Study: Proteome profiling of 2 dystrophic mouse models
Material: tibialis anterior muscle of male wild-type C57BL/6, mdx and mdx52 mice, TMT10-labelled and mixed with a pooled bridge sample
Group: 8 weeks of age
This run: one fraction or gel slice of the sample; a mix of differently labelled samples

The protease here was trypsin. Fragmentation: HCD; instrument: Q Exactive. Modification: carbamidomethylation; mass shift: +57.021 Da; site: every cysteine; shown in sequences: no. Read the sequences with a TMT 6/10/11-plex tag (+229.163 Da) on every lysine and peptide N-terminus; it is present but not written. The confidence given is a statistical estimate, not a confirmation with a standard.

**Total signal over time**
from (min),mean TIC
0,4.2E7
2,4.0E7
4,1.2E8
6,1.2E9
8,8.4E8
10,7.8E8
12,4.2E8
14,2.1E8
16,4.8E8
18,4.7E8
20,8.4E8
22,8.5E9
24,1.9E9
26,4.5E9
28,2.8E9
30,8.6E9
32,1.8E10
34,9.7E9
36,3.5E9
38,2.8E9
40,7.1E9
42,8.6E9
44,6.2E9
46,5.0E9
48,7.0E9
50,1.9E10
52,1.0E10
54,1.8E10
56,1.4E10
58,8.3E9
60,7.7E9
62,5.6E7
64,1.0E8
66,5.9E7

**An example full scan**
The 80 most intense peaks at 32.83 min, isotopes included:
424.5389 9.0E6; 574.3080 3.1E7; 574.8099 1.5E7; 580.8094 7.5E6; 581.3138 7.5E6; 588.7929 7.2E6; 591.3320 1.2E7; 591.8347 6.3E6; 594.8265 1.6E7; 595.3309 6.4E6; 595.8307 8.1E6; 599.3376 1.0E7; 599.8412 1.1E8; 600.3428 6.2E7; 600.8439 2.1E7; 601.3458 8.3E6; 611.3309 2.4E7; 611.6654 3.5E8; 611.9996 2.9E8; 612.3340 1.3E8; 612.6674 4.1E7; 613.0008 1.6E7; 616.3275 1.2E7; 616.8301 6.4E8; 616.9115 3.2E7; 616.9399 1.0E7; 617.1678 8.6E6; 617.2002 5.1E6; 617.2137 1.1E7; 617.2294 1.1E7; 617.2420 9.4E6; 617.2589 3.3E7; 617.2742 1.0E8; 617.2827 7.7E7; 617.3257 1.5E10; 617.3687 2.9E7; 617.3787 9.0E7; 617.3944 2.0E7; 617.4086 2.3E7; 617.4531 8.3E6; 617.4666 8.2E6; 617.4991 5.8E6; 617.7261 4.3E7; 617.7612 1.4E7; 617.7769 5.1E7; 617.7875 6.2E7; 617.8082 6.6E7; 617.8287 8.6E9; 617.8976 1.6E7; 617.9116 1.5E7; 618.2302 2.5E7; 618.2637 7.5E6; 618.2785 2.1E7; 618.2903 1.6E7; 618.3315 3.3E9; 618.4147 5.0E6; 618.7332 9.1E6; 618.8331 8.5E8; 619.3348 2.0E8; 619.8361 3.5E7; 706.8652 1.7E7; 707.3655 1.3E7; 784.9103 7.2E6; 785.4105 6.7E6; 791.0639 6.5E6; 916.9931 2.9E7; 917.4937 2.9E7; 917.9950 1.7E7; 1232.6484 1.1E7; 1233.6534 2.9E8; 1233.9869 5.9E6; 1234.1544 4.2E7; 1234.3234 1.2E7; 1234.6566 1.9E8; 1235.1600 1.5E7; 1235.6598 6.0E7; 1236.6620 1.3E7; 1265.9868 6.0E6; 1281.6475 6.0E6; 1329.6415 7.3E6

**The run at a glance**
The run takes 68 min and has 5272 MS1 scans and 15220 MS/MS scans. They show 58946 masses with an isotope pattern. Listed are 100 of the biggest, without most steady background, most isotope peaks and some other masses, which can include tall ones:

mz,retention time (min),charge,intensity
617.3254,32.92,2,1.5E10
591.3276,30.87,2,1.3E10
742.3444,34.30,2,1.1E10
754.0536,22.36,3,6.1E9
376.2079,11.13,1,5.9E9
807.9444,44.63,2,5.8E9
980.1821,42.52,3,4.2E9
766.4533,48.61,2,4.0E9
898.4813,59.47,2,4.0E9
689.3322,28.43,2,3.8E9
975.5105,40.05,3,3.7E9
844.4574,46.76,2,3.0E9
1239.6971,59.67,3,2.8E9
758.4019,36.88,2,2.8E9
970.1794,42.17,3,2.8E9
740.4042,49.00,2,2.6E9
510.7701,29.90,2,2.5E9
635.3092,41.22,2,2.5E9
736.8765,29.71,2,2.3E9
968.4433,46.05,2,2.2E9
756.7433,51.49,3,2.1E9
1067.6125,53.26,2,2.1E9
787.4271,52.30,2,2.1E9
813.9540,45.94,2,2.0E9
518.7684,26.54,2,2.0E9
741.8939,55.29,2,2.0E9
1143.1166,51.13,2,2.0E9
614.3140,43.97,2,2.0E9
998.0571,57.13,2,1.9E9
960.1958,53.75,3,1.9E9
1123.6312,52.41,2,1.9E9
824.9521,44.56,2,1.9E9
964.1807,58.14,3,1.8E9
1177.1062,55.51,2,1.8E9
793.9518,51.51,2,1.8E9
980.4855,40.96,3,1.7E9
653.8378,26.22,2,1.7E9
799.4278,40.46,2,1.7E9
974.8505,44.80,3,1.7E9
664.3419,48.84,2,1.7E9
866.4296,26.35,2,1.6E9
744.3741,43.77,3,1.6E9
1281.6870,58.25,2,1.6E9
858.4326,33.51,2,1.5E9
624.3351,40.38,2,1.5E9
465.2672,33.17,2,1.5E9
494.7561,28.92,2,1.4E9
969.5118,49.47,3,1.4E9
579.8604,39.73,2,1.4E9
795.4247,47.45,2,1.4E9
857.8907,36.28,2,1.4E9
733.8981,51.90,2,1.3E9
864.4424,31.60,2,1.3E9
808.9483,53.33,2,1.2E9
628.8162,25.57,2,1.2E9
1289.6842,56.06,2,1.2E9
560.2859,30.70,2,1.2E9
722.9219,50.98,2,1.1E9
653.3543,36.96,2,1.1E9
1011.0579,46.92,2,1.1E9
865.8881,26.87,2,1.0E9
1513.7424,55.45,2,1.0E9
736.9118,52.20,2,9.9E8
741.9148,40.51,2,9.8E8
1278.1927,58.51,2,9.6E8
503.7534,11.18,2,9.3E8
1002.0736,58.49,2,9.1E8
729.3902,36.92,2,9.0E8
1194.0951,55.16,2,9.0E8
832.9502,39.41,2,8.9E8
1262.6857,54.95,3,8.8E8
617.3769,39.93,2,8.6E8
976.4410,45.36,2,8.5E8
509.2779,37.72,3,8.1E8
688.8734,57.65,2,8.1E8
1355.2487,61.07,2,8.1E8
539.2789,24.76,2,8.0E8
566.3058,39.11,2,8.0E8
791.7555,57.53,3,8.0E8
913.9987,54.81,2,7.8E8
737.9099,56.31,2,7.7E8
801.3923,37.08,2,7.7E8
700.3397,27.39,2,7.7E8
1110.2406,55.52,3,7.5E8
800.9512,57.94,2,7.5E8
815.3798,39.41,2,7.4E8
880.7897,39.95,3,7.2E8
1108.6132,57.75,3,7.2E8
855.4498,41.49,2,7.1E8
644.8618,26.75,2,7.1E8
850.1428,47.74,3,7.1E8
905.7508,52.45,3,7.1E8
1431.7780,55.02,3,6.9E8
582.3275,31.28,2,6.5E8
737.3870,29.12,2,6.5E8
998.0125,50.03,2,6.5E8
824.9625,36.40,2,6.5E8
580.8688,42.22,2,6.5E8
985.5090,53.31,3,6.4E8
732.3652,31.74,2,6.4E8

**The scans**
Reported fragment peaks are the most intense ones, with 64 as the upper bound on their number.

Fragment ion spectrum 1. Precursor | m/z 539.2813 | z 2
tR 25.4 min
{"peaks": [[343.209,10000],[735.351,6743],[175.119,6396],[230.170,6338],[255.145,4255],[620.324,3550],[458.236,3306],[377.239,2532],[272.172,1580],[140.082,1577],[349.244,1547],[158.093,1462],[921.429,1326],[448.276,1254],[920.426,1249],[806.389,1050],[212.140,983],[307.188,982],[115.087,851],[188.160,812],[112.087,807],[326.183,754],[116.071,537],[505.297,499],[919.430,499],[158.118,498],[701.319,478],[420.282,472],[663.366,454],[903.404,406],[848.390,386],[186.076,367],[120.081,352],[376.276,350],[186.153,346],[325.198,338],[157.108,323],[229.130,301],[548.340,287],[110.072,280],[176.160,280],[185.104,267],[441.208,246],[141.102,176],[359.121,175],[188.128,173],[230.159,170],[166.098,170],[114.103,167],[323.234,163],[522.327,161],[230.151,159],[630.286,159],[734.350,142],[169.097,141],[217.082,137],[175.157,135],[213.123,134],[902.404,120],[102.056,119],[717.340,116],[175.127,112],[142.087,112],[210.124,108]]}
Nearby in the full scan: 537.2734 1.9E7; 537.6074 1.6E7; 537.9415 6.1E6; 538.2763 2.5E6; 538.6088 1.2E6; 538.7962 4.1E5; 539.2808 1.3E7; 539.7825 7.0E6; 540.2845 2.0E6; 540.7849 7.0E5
Ranking: {"FAGDDAPR": "99%"}
Protein: Actin, alpha skeletal muscle (Acta1, P68134) (or a close relative)
Peak identities: 112.087 imm. R-NH3, 120.081 imm. F, 141.102 internal-AP-CO, 157.108 y1-H2O+, 158.093 y1-NH3+, 169.097 internal-AP, 175.119 y1+, 230.170 tag ion, 255.145 y2-NH3+, 272.172 y2+, 325.198 y3-H2O+, 326.183 y3-NH3+, 343.209 y3+, 349.244 a1+, 359.121 internal-AGDD, 377.239 b1+, 420.282 a2+, 441.208 y4-NH3+, 448.276 b2+, 458.236 y4+, 505.297 b3+, 620.324 b4+, 630.286 y6+, 701.319 y7+, 717.340 b5-H2O+, 735.351 b5+, 806.389 b6+

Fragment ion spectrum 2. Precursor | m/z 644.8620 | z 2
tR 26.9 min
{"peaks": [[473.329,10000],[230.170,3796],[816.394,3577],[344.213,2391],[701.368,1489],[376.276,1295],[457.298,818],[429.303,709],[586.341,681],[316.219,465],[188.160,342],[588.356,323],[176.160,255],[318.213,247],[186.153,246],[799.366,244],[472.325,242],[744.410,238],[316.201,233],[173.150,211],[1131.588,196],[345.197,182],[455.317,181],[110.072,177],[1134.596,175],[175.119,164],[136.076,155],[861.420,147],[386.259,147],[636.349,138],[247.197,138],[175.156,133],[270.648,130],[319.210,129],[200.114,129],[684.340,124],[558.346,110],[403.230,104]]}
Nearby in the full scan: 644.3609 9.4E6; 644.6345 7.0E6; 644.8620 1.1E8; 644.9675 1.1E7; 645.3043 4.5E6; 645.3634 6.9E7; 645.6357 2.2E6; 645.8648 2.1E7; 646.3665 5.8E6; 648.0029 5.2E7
Ranking: {"NIEDDPK": "99%"}
Protein: Nebulin (Neb, A0A571BF58)
Peak identities: 230.170 tag ion, 316.219 a1+, 344.213 b1+, 376.276 y1+, 429.303 a2+, 455.317 y2-H2O+, 457.298 b2+, 473.329 y2+, 558.346 a3+, 586.341 b3+, 588.356 y3+, 636.349 parent-NH3++, 684.340 b4-NH3+, 701.368 b4+, 799.366 b5-NH3+, 816.394 b5+

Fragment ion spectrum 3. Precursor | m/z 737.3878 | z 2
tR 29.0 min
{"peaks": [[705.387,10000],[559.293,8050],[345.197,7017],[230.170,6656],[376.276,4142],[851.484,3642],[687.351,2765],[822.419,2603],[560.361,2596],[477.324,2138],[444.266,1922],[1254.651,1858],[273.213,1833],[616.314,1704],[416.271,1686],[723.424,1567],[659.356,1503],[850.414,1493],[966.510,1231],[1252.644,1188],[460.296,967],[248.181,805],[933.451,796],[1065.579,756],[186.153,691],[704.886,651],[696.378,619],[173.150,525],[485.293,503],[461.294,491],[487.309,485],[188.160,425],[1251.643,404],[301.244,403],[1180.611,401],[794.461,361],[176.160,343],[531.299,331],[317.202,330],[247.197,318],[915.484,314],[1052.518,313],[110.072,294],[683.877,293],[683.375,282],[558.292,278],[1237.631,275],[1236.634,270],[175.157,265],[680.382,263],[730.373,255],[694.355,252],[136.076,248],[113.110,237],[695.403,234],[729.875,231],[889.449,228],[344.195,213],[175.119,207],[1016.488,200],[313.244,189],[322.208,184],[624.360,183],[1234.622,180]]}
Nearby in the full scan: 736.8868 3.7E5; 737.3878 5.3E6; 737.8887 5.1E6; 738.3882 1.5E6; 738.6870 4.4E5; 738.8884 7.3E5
Ranking: {"DVDGAYM[Oxidation]TK": "99%"}
Protein: Keratin, type II cytoskeletal 1 (KRT1, P04264, Homo sapiens) (or a close relative), a common contaminant
Peak identities: 136.076 imm. Y, 230.170 tag ion, 317.202 a1+, 345.197 b1+, 376.276 y1+, 416.271 a2+, 444.266 b2+, 460.296 y2-NH3+, 477.324 y2+, 531.299 a3+, 559.293 b3+, 560.361 y3-CH4SO+, 616.314 b4+, 624.360 y3+, 659.356 a5+, 687.351 b5+, 705.387 parent-CH4SO++, 723.424 y4-CH4SO+, 794.461 y5-CH4SO+, 822.419 a6+, 850.414 b6+, 851.484 y6-CH4SO+, 915.484 y6+, 933.451 b7-CH4SO+, 966.510 y7-CH4SO+, 1065.579 y8-CH4SO+

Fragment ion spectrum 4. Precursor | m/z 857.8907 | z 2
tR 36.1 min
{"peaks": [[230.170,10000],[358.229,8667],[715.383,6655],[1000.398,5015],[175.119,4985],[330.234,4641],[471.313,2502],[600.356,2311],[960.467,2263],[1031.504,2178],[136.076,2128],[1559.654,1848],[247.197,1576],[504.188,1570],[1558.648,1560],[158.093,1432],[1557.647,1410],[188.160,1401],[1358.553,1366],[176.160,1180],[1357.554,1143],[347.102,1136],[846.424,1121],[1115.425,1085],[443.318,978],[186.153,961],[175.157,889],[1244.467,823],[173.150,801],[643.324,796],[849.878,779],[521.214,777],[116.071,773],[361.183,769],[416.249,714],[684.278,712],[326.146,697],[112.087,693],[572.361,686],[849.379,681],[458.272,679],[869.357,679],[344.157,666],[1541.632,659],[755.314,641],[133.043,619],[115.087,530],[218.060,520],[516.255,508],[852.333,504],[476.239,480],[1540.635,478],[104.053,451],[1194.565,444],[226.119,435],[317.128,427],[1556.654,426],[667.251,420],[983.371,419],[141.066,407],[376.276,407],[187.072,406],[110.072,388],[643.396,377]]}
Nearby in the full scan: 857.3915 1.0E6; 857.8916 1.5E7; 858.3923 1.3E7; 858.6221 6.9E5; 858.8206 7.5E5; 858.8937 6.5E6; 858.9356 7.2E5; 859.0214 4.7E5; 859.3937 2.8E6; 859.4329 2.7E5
Ranking: {"QLEDMNAYCGER": "99%"}
Protein: Myosin-binding protein C, slow-type (Mybpc1, Q6P6L5)
Peak identities: 104.053 imm. M, 112.087 imm. R-NH3, 133.043 imm. C(cam), 136.076 imm. Y, 158.093 y1-NH3+, 175.119 y1+, 187.072 internal-GE, 218.060 internal-CG, 230.170 tag ion, 317.128 internal-MNA, 330.234 a1+, 344.157 y3-NH3+, 347.102 internal-CGE, 358.229 b1+, 361.183 y3+, 443.318 a2+, 471.313 b2+, 504.188 y4-NH3+, 521.214 y4+, 572.361 a3+, 600.356 b3+, 667.251 y5-NH3+, 684.278 y5+, 715.383 b4+, 755.314 y6+, 846.424 b5+, 849.379 parent-NH3++, 849.878 parent-NH3++ iso1, 852.333 y7-NH3+, 869.357 y7+, 960.467 b6+, 983.371 y8-NH3+, 1000.398 y8+, 1031.504 b7+, 1115.425 y9+, 1194.565 b8+, 1244.467 y10+, 1357.554 y11+, 1358.553 y11+ iso1

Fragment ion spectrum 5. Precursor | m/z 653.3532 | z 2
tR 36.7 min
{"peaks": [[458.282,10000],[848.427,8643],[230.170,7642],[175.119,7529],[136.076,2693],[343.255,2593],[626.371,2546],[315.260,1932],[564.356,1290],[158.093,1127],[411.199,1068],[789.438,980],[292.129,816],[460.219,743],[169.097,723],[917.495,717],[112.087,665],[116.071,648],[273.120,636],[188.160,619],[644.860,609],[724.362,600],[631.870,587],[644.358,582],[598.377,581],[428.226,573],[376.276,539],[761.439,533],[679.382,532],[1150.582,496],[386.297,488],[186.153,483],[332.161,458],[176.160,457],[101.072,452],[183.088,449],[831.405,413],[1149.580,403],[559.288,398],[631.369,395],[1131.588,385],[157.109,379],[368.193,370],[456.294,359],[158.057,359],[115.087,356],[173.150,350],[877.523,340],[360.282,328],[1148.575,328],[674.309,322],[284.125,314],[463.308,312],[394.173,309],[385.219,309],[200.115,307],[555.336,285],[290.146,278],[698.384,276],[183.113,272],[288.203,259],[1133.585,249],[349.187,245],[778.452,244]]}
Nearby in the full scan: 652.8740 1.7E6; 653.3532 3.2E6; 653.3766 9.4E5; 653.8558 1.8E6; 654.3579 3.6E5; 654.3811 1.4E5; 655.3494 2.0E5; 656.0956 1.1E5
Ranking: {"LDPAYQVDR": "99%"}
Protein: Myosin-binding protein C, fast-type (Mybpc2, Q5XKE0)
Peak identities: 101.072 imm. Q, 112.087 imm. R-NH3, 136.076 imm. Y, 157.109 y1-H2O+, 158.093 y1-NH3+, 169.097 internal-PA, 175.119 y1+, 230.170 tag ion, 273.120 y2-NH3+, 284.125 internal-DPA, 290.146 y2+, 292.129 internal-YQ, 315.260 a1+, 332.161 y5-NH3++, 343.255 b1+, 458.282 b2+, 460.219 internal-PAYQ, 555.336 b3+, 559.288 internal-PAYQV, 598.377 a4+, 626.371 b4+, 761.439 a5+, 789.438 b5+, 831.405 y7-NH3+, 848.427 y7+, 917.495 b6+, 1131.588 b8+

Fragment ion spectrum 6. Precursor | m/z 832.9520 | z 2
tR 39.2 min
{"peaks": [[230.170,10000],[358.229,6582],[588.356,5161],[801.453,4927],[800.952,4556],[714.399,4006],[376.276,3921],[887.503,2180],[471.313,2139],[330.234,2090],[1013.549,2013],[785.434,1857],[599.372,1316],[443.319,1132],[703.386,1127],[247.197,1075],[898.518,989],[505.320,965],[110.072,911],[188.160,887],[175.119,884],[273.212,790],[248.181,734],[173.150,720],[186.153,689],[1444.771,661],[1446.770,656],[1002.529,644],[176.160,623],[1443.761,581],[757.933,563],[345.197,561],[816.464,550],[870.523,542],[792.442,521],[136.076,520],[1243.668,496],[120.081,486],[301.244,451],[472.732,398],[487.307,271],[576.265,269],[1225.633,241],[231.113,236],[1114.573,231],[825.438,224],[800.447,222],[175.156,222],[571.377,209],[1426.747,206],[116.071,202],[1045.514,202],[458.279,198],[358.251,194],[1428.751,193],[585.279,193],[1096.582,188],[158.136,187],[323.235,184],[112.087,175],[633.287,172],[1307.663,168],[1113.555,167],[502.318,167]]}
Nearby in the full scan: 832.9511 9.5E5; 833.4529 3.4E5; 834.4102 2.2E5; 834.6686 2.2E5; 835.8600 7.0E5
Ranking: {"QIQDAIDM[Oxidation]EK": "99%"}
Protein: ATP synthase peripheral stalk subunit b, mitochondrial (Atp5pb, Q9CQQ7)
Peak identities: 230.170 tag ion, 330.234 a1+, 358.229 b1+, 376.276 y1+, 443.319 a2+, 471.313 b2+, 487.307 y2-H2O+, 505.320 y2+, 571.377 a3+, 588.356 y3-CH4SO+, 599.372 b3+, 703.386 y4-CH4SO+, 714.399 b4+, 785.434 b5+, 800.952 parent-CH4SO++, 801.453 parent-CH4SO++ iso1, 816.464 y5-CH4SO+, 870.523 a6+, 887.503 y6-CH4SO+, 898.518 b6+, 1002.529 y7-CH4SO+, 1013.549 b7+, 1096.582 b8-CH4SO+, 1225.633 b9-CH4SO+, 1243.668 y9-CH4SO+, 1307.663 y9+

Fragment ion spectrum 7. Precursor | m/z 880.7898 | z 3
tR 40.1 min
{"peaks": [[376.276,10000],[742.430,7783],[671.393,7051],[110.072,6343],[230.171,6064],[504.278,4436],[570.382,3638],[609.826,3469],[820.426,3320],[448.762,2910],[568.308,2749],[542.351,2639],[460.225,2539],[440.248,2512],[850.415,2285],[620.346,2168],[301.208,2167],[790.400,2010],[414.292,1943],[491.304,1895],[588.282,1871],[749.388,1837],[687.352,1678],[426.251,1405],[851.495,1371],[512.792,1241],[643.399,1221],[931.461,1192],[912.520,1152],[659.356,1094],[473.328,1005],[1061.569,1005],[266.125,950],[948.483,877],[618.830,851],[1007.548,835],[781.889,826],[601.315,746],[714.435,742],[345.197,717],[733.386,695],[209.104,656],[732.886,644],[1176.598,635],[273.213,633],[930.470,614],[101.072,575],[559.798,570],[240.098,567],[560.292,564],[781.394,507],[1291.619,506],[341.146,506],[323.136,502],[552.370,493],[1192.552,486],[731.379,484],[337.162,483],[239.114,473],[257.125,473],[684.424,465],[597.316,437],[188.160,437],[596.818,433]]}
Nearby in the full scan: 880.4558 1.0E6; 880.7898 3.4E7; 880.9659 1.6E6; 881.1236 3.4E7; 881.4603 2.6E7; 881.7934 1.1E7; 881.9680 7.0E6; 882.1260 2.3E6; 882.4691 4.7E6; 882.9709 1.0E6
Ranking: {"ALQEAHQQTLDDLQAEEDK": "99%"}
Protein: Myosin-4 (Myh4, Q5SX39) (or a close relative)
Peak identities: 101.072 imm. Q, 110.072 imm. H, 209.104 internal-AH, 230.171 tag ion, 257.125 internal-QQ, 266.125 internal-HQ, 273.213 a1+, 301.208 b1+, 337.162 internal-AHQ, 376.276 y1+, 414.292 b2+, 440.248 b6++, 491.304 y2+, 504.278 b7++, 542.351 b3+, 559.798 b8-NH3++, 568.308 b8++, 609.826 b9-H2O++, 618.830 b9++, 620.346 y3+, 643.399 a4+, 671.393 b4+, 714.435 a5+, 731.379 y4-H2O+, 732.886 b11++, 733.386 b11++ iso1, 742.430 b5+, 749.388 y4+, 781.394 b12-H2O++, 781.889 b12-NH3++, 790.400 b12++, 820.426 y5+, 930.470 y6-H2O+, 931.461 y6-NH3+, 948.483 y6+, 1007.548 b7+, 1061.569 y7+, 1176.598 y8+, 1291.619 y9+
Likely co-fragmented peptide: DDQVYPMNPPK [z=2] - 460.225 b2+, 473.328 y2+, 570.382 y3+, 588.282 b3+, 684.424 y4+, 687.352 b4+, 850.415 b5+, 912.520 y6+, 1192.552 b8+

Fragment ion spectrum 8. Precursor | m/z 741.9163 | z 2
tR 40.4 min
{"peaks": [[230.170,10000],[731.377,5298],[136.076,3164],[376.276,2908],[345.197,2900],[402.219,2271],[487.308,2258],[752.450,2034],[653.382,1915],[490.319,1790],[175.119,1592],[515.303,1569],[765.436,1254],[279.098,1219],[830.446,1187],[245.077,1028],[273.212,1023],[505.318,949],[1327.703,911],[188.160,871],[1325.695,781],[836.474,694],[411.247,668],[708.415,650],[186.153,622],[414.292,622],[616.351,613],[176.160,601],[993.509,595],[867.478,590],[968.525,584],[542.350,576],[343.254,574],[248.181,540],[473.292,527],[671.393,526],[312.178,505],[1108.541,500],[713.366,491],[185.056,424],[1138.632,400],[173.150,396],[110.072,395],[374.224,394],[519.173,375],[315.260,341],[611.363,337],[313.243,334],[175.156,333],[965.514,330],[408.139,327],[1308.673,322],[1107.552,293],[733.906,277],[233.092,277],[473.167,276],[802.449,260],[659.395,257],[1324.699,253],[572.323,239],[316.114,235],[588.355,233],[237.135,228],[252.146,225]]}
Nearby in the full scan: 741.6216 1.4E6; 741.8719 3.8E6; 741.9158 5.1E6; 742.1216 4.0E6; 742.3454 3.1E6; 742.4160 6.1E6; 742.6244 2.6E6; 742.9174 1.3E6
Ranking: {"DGLTDVYNK": "99%"}
Protein: Acetyl-CoA acetyltransferase, mitochondrial (Acat1, Q8QZT1)
Peak identities: 136.076 imm. Y, 230.170 tag ion, 345.197 b1+, 374.224 a2+, 376.276 y1+, 402.219 b2+, 473.292 y2-NH3+, 487.308 a3+, 490.319 y2+, 515.303 b3+, 588.355 a4+, 616.351 b4+, 653.382 y3+, 713.366 b5-H2O+, 731.377 b5+, 752.450 y4+, 802.449 a6+, 830.446 b6+, 867.478 y5+, 965.514 a7+, 968.525 y6+, 993.509 b7+, 1107.552 b8+, 1138.632 y8+

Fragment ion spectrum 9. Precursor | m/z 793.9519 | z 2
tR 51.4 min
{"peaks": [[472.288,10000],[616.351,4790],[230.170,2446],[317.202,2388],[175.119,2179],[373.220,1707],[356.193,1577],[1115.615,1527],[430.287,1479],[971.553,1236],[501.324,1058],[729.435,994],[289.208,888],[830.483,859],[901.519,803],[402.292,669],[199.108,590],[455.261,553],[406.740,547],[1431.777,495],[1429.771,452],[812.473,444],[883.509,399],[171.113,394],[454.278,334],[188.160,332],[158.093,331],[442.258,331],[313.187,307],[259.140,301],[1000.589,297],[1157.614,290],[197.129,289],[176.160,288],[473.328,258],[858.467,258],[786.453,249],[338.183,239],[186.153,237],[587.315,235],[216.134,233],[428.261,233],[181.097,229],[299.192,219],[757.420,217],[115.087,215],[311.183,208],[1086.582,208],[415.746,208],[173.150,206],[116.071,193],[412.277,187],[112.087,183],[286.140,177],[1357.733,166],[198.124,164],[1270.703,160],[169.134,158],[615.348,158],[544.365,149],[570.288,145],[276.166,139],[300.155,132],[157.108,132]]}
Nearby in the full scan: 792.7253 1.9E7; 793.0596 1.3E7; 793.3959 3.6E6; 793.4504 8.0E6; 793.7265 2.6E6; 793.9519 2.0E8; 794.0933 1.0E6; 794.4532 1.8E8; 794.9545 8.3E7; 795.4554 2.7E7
Ranking: {"SLADLTAVDVPTR": "99%"}
Protein: NADH dehydrogenase [ubiquinone] iron-sulfur protein 3, mitochondrial (Ndufs3, Q9DCT2)
Peak identities: 112.087 imm. R-NH3, 157.108 y1-H2O+, 158.093 y1-NH3+, 169.134 internal-VP-CO, 171.113 internal-AV, 175.119 y1+, 181.097 internal-PT-H2O, 197.129 internal-VP, 199.108 internal-PT, 230.170 tag ion, 259.140 y2-NH3+, 276.166 y2+, 286.140 internal-AVD, 289.208 a1+, 300.155 internal-LAD, 317.202 b1+, 356.193 y3-NH3+, 373.220 y3+, 402.292 a2+, 412.277 b2-H2O+, 430.287 b2+, 454.278 y4-H2O+, 455.261 y4-NH3+, 472.288 y4+, 473.328 a3+, 501.324 b3+, 570.288 y5-NH3+, 587.315 y5+, 616.351 b4+, 729.435 b5+, 757.420 y7+, 812.473 b6-H2O+, 830.483 b6+, 858.467 y8+, 883.509 b7-H2O+, 901.519 b7+, 971.553 y9+, 1000.589 b8+, 1086.582 y10+, 1115.615 b9+, 1157.614 y11+, 1270.703 y12+

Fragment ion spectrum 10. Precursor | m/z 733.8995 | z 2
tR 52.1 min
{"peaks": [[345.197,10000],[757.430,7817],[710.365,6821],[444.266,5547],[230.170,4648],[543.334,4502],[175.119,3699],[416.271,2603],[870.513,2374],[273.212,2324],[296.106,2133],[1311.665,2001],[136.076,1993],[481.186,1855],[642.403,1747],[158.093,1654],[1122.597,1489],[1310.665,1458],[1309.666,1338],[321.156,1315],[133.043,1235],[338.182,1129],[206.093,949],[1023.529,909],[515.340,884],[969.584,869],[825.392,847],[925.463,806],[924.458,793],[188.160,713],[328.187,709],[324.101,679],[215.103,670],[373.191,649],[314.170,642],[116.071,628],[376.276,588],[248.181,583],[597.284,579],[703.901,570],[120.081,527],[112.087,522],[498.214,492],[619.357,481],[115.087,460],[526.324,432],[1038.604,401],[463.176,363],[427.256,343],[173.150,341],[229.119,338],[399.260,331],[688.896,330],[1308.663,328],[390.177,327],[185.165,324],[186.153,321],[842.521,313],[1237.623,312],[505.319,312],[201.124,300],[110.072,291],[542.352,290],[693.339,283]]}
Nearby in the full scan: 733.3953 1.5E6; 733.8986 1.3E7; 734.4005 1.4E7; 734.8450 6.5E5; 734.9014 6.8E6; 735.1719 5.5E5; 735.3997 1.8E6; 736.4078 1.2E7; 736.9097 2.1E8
Ranking: {"DVVVDLVCYR": "99%"}
Protein: 2-oxoglutarate dehydrogenase complex component E1 (Ogdh, Q60597)
Peak identities: 112.087 imm. R-NH3, 133.043 imm. C(cam), 136.076 imm. Y, 158.093 y1-NH3+, 175.119 y1+, 201.124 internal-DL-CO, 215.103 internal-VD, 229.119 internal-DL, 230.170 tag ion, 296.106 internal-CY-CO, 314.170 internal-VVD, 321.156 y2-NH3+, 324.101 internal-CY, 328.187 internal-VDL, 338.182 y2+, 345.197 b1+, 373.191 internal-LVC, 416.271 a2+, 427.256 internal-VVDL, 444.266 b2+, 481.186 y3-NH3+, 498.214 y3+, 515.340 a3+, 543.334 b3+, 597.284 y4+, 642.403 b4+, 693.339 y5-NH3+, 710.365 y5+, 757.430 b5+, 825.392 y6+, 842.521 a6+, 870.513 b6+, 924.458 y7+, 925.463 y7+ iso1, 969.584 b7+, 1023.529 y8+, 1122.597 y9+

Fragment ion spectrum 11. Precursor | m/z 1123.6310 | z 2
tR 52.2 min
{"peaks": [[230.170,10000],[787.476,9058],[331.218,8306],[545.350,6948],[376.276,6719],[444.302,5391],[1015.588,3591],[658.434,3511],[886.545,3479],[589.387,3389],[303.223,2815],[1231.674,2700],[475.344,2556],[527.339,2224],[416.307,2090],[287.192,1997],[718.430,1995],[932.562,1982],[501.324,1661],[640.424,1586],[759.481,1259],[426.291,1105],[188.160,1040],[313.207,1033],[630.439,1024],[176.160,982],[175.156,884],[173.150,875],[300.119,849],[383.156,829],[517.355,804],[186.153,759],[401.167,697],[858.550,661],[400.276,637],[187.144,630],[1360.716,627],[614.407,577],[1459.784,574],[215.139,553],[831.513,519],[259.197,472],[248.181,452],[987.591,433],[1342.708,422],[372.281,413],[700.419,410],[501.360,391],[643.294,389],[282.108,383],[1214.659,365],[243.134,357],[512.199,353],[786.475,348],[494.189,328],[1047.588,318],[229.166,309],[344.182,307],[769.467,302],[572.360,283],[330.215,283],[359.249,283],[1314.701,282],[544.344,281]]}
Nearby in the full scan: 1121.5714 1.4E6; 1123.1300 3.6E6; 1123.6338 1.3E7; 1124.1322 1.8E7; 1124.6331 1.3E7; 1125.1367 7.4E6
Ranking: {"TITLEVEPSDTIENVK": "99%"}
Protein: Ubiquitin-ribosomal protein eS31 fusion protein (Rps27a, P62983) (or a close relative)
Peak identities: 187.144 internal-IT-CO, 215.139 internal-IT, 230.170 tag ion, 243.134 internal-LE, 282.108 internal-PSD-H2O, 300.119 internal-PSD, 303.223 a1+, 331.218 b1+, 344.182 internal-TLE, 359.249 y1-NH3+, 376.276 y1+, 401.167 internal-PSDT, 416.307 a2+, 426.291 b2-H2O+, 444.302 b2+, 475.344 y2+, 517.355 a3+, 527.339 b3-H2O+, 545.350 b3+, 572.360 y3-NH3+, 589.387 y3+, 630.439 a4+, 640.424 b4-H2O+, 643.294 internal-PSDTIE, 658.434 b4+, 700.419 y4-H2O+, 718.430 y4+, 759.481 a5+, 769.467 b5-H2O+, 787.476 b5+, 831.513 y5+, 858.550 a6+, 886.545 b6+, 932.562 y6+, 987.591 a7+, 1015.588 b7+, 1047.588 y7+, 1231.674 y9+, 1314.701 b10+, 1342.708 y10-H2O+, 1360.716 y10+, 1459.784 y11+

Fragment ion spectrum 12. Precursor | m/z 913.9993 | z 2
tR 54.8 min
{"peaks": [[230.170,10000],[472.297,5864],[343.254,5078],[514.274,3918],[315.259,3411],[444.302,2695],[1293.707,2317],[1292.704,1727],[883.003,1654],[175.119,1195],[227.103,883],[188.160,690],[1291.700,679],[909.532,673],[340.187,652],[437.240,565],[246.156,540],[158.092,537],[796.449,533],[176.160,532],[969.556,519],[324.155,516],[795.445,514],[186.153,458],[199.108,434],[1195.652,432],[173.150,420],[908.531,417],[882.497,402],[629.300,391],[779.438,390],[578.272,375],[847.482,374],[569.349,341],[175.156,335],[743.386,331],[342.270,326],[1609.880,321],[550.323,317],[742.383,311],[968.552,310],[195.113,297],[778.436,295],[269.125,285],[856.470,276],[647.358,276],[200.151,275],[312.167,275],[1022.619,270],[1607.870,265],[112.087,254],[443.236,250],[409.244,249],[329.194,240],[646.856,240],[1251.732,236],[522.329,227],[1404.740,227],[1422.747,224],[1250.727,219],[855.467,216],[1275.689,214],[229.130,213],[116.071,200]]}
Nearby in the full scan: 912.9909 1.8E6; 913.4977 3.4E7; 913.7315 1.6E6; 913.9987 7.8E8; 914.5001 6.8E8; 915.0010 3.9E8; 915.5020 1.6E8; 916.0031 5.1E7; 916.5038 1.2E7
Ranking: {"LEPPELILDANM[Oxidation]AR": "99%"}
Protein: Titin (Ttn, A2ASS6)
Peak identities: 112.087 imm. R-NH3, 158.092 y1-NH3+, 175.119 y1+, 229.130 y2-NH3+, 230.170 tag ion, 246.156 y2+, 315.259 a1+, 324.155 internal-EPP, 329.194 y3-CH4SO+, 340.187 internal-PEL, 343.254 b1+, 437.240 internal-PPEL, 443.236 y4-CH4SO+, 444.302 a2+, 472.297 b2+, 514.274 y5-CH4SO+, 550.323 internal-PPELI, 569.349 b3+, 578.272 y5+, 629.300 y6-CH4SO+, 742.383 y7-CH4SO+, 795.445 b5+, 855.467 y8-CH4SO+, 908.531 b6+, 968.552 y9-CH4SO+, 1291.700 y12-CH4SO+

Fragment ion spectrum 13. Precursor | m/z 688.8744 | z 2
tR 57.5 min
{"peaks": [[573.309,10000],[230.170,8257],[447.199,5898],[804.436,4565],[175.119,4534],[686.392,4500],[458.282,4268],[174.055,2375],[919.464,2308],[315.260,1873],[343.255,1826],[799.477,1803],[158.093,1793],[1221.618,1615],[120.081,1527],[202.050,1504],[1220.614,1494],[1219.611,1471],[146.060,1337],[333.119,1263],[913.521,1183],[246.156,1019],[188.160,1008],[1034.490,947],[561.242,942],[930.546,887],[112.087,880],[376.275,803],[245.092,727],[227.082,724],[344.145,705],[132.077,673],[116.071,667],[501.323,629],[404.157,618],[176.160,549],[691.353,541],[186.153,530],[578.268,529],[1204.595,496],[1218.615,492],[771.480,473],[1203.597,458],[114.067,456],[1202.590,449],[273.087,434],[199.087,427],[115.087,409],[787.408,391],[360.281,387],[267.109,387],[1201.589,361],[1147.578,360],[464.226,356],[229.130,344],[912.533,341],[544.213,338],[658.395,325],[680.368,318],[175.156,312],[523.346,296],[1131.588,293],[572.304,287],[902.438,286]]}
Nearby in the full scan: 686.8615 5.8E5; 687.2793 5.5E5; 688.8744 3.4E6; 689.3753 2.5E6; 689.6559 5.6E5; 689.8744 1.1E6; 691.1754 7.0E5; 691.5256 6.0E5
Ranking: {"LDDLINW[Dioxidation]AR": "90%"}
Protein: NADH dehydrogenase [ubiquinone] iron-sulfur protein 7, mitochondrial (Ndufs7, Q9DC70)
Peak identities: 112.087 imm. R-NH3, 158.093 y1-NH3+, 175.119 y1+, 229.130 y2-NH3+, 230.170 tag ion, 246.156 y2+, 315.260 a1+, 333.119 internal-NW[Dioxidation], 343.255 b1+, 344.145 internal-DDL, 404.157 internal-NW[Dioxidation]A, 447.199 y3-NH3+, 458.282 b2+, 464.226 y3+, 561.242 y4-NH3+, 573.309 b3+, 578.268 y4+, 658.395 a4+, 686.392 b4+, 691.353 y5+, 771.480 a5+, 787.408 y6-NH3+, 799.477 b5+, 804.436 y6+, 902.438 y7-NH3+, 913.521 b6+, 919.464 y7+, 1034.490 y8+, 1131.588 b7+

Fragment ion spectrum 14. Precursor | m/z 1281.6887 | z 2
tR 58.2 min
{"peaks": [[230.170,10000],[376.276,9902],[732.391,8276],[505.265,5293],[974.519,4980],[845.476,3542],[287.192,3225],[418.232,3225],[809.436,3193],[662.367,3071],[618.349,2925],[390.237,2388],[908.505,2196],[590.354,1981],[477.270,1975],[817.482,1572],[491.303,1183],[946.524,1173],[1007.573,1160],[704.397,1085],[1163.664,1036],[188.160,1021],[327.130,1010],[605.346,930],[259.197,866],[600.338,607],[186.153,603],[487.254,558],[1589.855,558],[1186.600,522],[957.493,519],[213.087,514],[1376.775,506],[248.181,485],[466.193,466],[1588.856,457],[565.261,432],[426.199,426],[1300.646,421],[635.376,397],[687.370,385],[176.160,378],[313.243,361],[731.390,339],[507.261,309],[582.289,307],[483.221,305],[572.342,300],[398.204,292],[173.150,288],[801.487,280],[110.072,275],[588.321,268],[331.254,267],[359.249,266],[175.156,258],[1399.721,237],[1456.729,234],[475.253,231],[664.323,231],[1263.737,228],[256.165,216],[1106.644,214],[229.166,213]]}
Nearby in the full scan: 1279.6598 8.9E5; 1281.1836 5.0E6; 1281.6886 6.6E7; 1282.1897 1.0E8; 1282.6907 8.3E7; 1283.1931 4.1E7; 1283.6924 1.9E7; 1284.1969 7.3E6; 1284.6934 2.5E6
Ranking: {"GMSLNLEPDNVGVVVFGNDK": "99%"}
Protein: ATP synthase F(1) complex subunit alpha, mitochondrial (Atp5f1a, Q03265)
Peak identities: 213.087 internal-PD, 230.170 tag ion, 256.165 internal-VGV, 259.197 a1+, 287.192 b1+, 327.130 internal-PDN, 359.249 y1-NH3+, 376.276 y1+, 390.237 a2+, 418.232 b2+, 426.199 internal-PDNV, 477.270 a3+, 483.221 internal-PDNVG, 487.254 b3-H2O+, 491.303 y2+, 505.265 b3+, 582.289 internal-PDNVGV, 588.321 y3-NH3+, 590.354 a4+, 600.338 b4-H2O+, 605.346 y3+, 618.349 b4+, 662.367 y4+, 704.397 a5+, 732.391 b5+, 809.436 y5+, 817.482 a6+, 845.476 b6+, 908.505 y6+, 946.524 a7+, 957.493 b7-NH3+, 974.519 b7+, 1007.573 y7+, 1106.644 y8+, 1163.664 y9+, 1186.600 b9+, 1300.646 b10+, 1376.775 y11+, 1399.721 b11+, 1456.729 b12+, 1588.856 y13+, 1589.855 y13+ iso1

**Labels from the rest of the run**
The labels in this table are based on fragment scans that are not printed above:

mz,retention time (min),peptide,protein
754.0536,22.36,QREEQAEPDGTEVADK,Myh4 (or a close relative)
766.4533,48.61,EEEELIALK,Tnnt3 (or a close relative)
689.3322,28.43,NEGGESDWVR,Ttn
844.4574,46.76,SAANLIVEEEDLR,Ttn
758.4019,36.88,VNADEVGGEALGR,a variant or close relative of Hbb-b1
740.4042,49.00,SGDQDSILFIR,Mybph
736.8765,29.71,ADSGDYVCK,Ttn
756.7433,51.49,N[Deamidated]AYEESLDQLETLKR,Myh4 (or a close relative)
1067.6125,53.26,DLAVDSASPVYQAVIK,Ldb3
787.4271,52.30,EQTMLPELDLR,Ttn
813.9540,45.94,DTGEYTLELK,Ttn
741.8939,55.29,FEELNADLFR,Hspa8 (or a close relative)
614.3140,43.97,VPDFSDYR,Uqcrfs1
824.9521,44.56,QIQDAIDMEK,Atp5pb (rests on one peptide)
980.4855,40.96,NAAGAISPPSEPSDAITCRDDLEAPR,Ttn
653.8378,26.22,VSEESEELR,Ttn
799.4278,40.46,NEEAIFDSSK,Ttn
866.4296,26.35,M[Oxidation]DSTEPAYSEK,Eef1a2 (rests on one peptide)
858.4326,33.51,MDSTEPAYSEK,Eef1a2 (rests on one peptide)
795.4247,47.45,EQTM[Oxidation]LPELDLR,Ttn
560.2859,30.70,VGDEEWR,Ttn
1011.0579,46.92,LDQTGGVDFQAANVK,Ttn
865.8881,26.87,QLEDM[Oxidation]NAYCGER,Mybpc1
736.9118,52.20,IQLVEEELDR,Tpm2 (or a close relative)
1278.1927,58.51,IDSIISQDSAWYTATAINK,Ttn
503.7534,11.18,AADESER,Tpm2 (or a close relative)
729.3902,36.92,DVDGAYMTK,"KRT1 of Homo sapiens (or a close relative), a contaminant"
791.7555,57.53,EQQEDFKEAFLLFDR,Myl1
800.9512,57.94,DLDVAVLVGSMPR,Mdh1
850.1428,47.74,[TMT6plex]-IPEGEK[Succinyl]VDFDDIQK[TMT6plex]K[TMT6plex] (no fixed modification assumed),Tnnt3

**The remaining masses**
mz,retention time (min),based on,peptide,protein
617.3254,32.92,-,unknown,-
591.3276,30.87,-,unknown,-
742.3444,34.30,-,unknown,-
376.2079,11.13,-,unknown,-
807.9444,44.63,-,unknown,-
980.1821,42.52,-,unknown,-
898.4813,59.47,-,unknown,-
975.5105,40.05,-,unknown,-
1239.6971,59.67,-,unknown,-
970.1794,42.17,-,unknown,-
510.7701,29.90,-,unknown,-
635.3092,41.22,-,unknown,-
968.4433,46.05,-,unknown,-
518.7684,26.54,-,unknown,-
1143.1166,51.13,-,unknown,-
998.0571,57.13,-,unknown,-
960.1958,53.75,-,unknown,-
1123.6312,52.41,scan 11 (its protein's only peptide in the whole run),TITLEVEPSDTIENVK,Rps27a (or a close relative) (rests on one peptide)
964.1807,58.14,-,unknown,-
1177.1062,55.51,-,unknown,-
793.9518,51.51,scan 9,SLADLTAVDVPTR,Ndufs3
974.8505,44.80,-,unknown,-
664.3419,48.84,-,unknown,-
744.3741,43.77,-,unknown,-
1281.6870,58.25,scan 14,GMSLNLEPDNVGVVVFGNDK,Atp5f1a
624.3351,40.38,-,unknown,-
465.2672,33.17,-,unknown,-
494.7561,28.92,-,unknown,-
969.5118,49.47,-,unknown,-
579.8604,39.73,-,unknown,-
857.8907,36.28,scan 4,QLEDMNAYCGER,Mybpc1
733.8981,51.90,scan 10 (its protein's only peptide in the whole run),DVVVDLVCYR,Ogdh (rests on one peptide)
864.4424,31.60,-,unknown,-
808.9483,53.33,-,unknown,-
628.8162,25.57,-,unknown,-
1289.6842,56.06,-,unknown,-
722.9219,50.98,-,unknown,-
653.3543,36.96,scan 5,LDPAYQVDR,Mybpc2
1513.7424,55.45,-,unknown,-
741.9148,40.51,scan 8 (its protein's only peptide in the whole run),DGLTDVYNK,Acat1 (rests on one peptide)
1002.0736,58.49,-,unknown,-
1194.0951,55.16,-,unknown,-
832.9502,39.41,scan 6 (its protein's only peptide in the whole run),QIQDAIDM[Oxidation]EK,Atp5pb (rests on one peptide)
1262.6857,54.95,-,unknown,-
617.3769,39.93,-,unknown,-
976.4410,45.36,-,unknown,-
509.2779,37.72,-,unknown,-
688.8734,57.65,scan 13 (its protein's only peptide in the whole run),LDDLINW[Dioxidation]AR,Ndufs7 (rests on one peptide)
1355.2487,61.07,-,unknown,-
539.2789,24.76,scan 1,FAGDDAPR,Acta1 (or a close relative)
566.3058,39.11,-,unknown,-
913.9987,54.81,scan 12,LEPPELILDANM[Oxidation]AR,Ttn
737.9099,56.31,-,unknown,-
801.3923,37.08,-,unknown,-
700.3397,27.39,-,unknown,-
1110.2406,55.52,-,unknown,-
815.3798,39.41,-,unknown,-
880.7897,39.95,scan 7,ALQEAHQQTLDDLQAEEDK,Myh4 (or a close relative)
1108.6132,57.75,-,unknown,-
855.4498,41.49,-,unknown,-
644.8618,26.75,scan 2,NIEDDPK,Neb
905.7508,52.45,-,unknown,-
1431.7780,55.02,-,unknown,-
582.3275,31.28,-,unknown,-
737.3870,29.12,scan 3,DVDGAYM[Oxidation]TK,"KRT1 of Homo sapiens (or a close relative), a contaminant"
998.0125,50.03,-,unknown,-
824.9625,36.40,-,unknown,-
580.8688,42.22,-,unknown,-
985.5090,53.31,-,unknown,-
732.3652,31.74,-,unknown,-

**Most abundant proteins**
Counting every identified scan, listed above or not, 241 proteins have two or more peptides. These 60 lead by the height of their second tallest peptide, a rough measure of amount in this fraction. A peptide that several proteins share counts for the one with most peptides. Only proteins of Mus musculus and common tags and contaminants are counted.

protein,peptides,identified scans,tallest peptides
"Titin (Ttn, A2ASS6)",143,205,3.8E9 3.0E9 2.3E9
"Actin, alpha skeletal muscle (Acta1, P68134)",16,78,1.2E10 2.7E9 1.0E9
"Myosin-4 (Myh4, Q5SX39)",57,137,6.1E9 2.1E9 1.3E9
"Tropomyosin beta chain (Tpm2, P58774)",8,17,9.9E8 9.3E8 1.6E8
"Troponin T, fast skeletal muscle (Tnnt3, Q9QZ47)",6,16,4.0E9 7.1E8 4.0E8
"Ryanodine receptor 1 (Ryr1, E9PZQ0)",10,13,1.1E9 4.4E8 3.8E8
"Mimecan (Ogn, Q62000)",2,3,4.3E8 4.1E8
"Sarcoplasmic/endoplasmic reticulum calcium ATPase 1 (Atp2a1, Q8R429)",12,14,4.9E8 3.2E8 1.6E8
"ADP/ATP translocase 1 (Slc25a4, P48962)",3,13,3.3E9 3.0E8 1.8E7
"Nebulin (Neb, A0A571BF58)",35,38,7.1E8 2.9E8 8.5E7
"Trifunctional enzyme subunit beta, mitochondrial (Hadhb, Q99JY0)",4,10,4.1E8 2.3E8 5.3E6
"Myosin-1 (Myh1, Q5SX40)",16,28,2.2E8 1.8E8 9.5E7
"Obscurin (Obscn, A2AAJ9)",13,20,1.9E9 1.7E8 6.9E7
"Alpha-actinin-2 (Actn2, Q9JI91)",8,16,3.6E8 1.5E8 1.2E8
"Parvalbumin alpha (Pvalb, P32848)",7,17,1.5E8 1.3E8 6.1E7
"Myosin-binding protein C, fast-type (Mybpc2, Q5XKE0)",13,16,1.1E9 1.3E8 1.0E8
"Plectin (Plec, Q9QXS1)",11,15,1.7E8 1.3E8 7.1E7
"NAD-dependent protein deacetylase sirtuin-2 (Sirt2, Q8VDQ8)",2,2,1.5E8 1.3E8
"AHNAK nucleoprotein (Ahnak, E9Q616)",10,12,2.7E8 1.1E8 7.8E7
"Creatine kinase M-type (Ckm, P07310)",6,7,3.7E8 1.1E8 4.3E6
"Glycogen phosphorylase, muscle form (Pygm, Q9WUB3)",4,7,2.7E8 1.1E8 1.4E7
"L-lactate dehydrogenase A chain (Ldha, P06151)",3,6,1.6E8 1.1E8 2.1E6
"Exportin-2 (Cse1l, Q9ERK4)",2,2,1.3E8 1.1E8
"Myosin regulatory light chain 11 (Myl11, P97457)",9,19,1.8E8 1.0E8 9.3E7
"Alpha-actinin-3 (Actn3, O88990)",11,18,2.8E8 9.3E7 8.8E7
"ATP synthase F(1) complex catalytic subunit beta, mitochondrial (Atp5f1b, P56480)",7,7,9.8E7 8.9E7 3.2E7
"Myosin light chain 1/3, skeletal muscle isoform (Myl1, P05977)",9,9,8.0E8 8.6E7 7.7E7
"Laminin subunit gamma-1 (Lamc1, P02468)",7,8,3.4E8 8.1E7 2.7E7
"Fructose-bisphosphate aldolase A (Aldoa, P05064)",6,24,1.3E8 7.3E7 5.3E7
"Glucose-6-phosphate isomerase (Gpi, P06745)",2,3,6.8E7 6.7E7
"Laminin subunit beta-1 (Lamb1, P02469)",3,5,7.0E7 6.6E7 2.5E7
"26S proteasome regulatory subunit 7 (Psmc2, P46471)",3,3,8.4E7 6.5E7 4.9E5
"Cardiomyopathy-associated protein 5 (Cmya5, Q70KF4)",3,4,3.1E8 5.9E7 4.4E7
"Prohibitin 1 (Phb1, P67778)",3,3,2.5E8 5.9E7 9.3E6
"Leucine-rich PPR motif-containing protein, mitochondrial (Lrpprc, Q6PB66)",3,3,1.7E8 5.4E7 5.2E7
"ATP synthase F(1) complex subunit alpha, mitochondrial (Atp5f1a, Q03265)",7,11,1.6E9 4.9E7 4.7E7
"Albumin (Alb, P07724)",7,9,1.7E8 4.9E7 2.1E7
"Beta-sarcoglycan (Sgcb, P82349)",2,5,7.2E7 4.9E7
"Pyruvate kinase PKM (Pkm, P52480)",7,8,4.5E8 4.5E7 2.4E7
"Troponin C, skeletal muscle (Tnnc2, P20801)",4,5,1.8E8 4.3E7 5.1E6
"Myomesin-1 (Myom1, Q62234)",6,10,1.3E8 4.1E7 6.4E6
"Tropomyosin alpha-1 chain (Tpm1, P58771)",6,9,3.6E8 4.1E7 8.3E6
"Fibrillin-1 (Fbn1, Q61554)",2,5,1.2E8 4.1E7
"Hemoglobin subunit beta-1 (Hbb-b1, P02088)",3,16,2.8E9 4.0E7 1.7E7
"Alanine--tRNA ligase, cytoplasmic (Aars1, Q8BGQ7)",3,7,1.7E8 3.6E7 4.8E6
"Glycerol-3-phosphate dehydrogenase, mitochondrial (Gpd2, Q64521)",3,3,1.0E8 3.6E7 7.1E6
"Protein unc-45 homolog B (Unc45b, Q8CGY6)",3,3,1.0E8 3.3E7 1.6E6
"Beta-enolase (Eno3, P21550)",6,6,9.0E7 3.1E7 1.4E7
"Isoform 3 of Titin (Ttn, A2ASS6-3)",4,4,3.9E7 3.1E7 2.0E7
"T-complex protein 1 subunit delta (Cct4, P80315)",3,3,1.1E8 3.0E7 1.2E6
"Nascent polypeptide-associated complex subunit alpha, muscle-specific form (Naca, P70670)",2,3,3.4E8 2.9E7
"Myosin-binding protein C, slow-type (Mybpc1, Q6P6L5)",6,13,1.4E9 2.7E7 6.3E6
"Calsequestrin-1 (Casq1, O09165)",4,4,1.2E8 2.7E7 2.7E7
"Plasminogen (Plg, P20918)",3,4,5.5E7 2.7E7 3.9E6
"26S proteasome non-ATPase regulatory subunit 13 (Psmd13, Q9WVJ2)",2,4,1.3E8 2.7E7
"Junctophilin-2 (Jph2, Q9ET78)",4,7,9.5E7 2.5E7 2.8E6
"Rab GDP dissociation inhibitor alpha (Gdi1, P50396)",3,3,4.0E7 2.5E7 3.2E6
"Tenascin XB (Tnxb, A0A5F8MPH8)",2,2,3.6E7 2.5E7
"Sarcalumenin (Srl, Q7TQ48)",6,8,1.4E8 2.4E7 7.1E6
"Calsequestrin-2 (Casq2, O09161)",3,3,5.8E8 2.3E7 2.3E6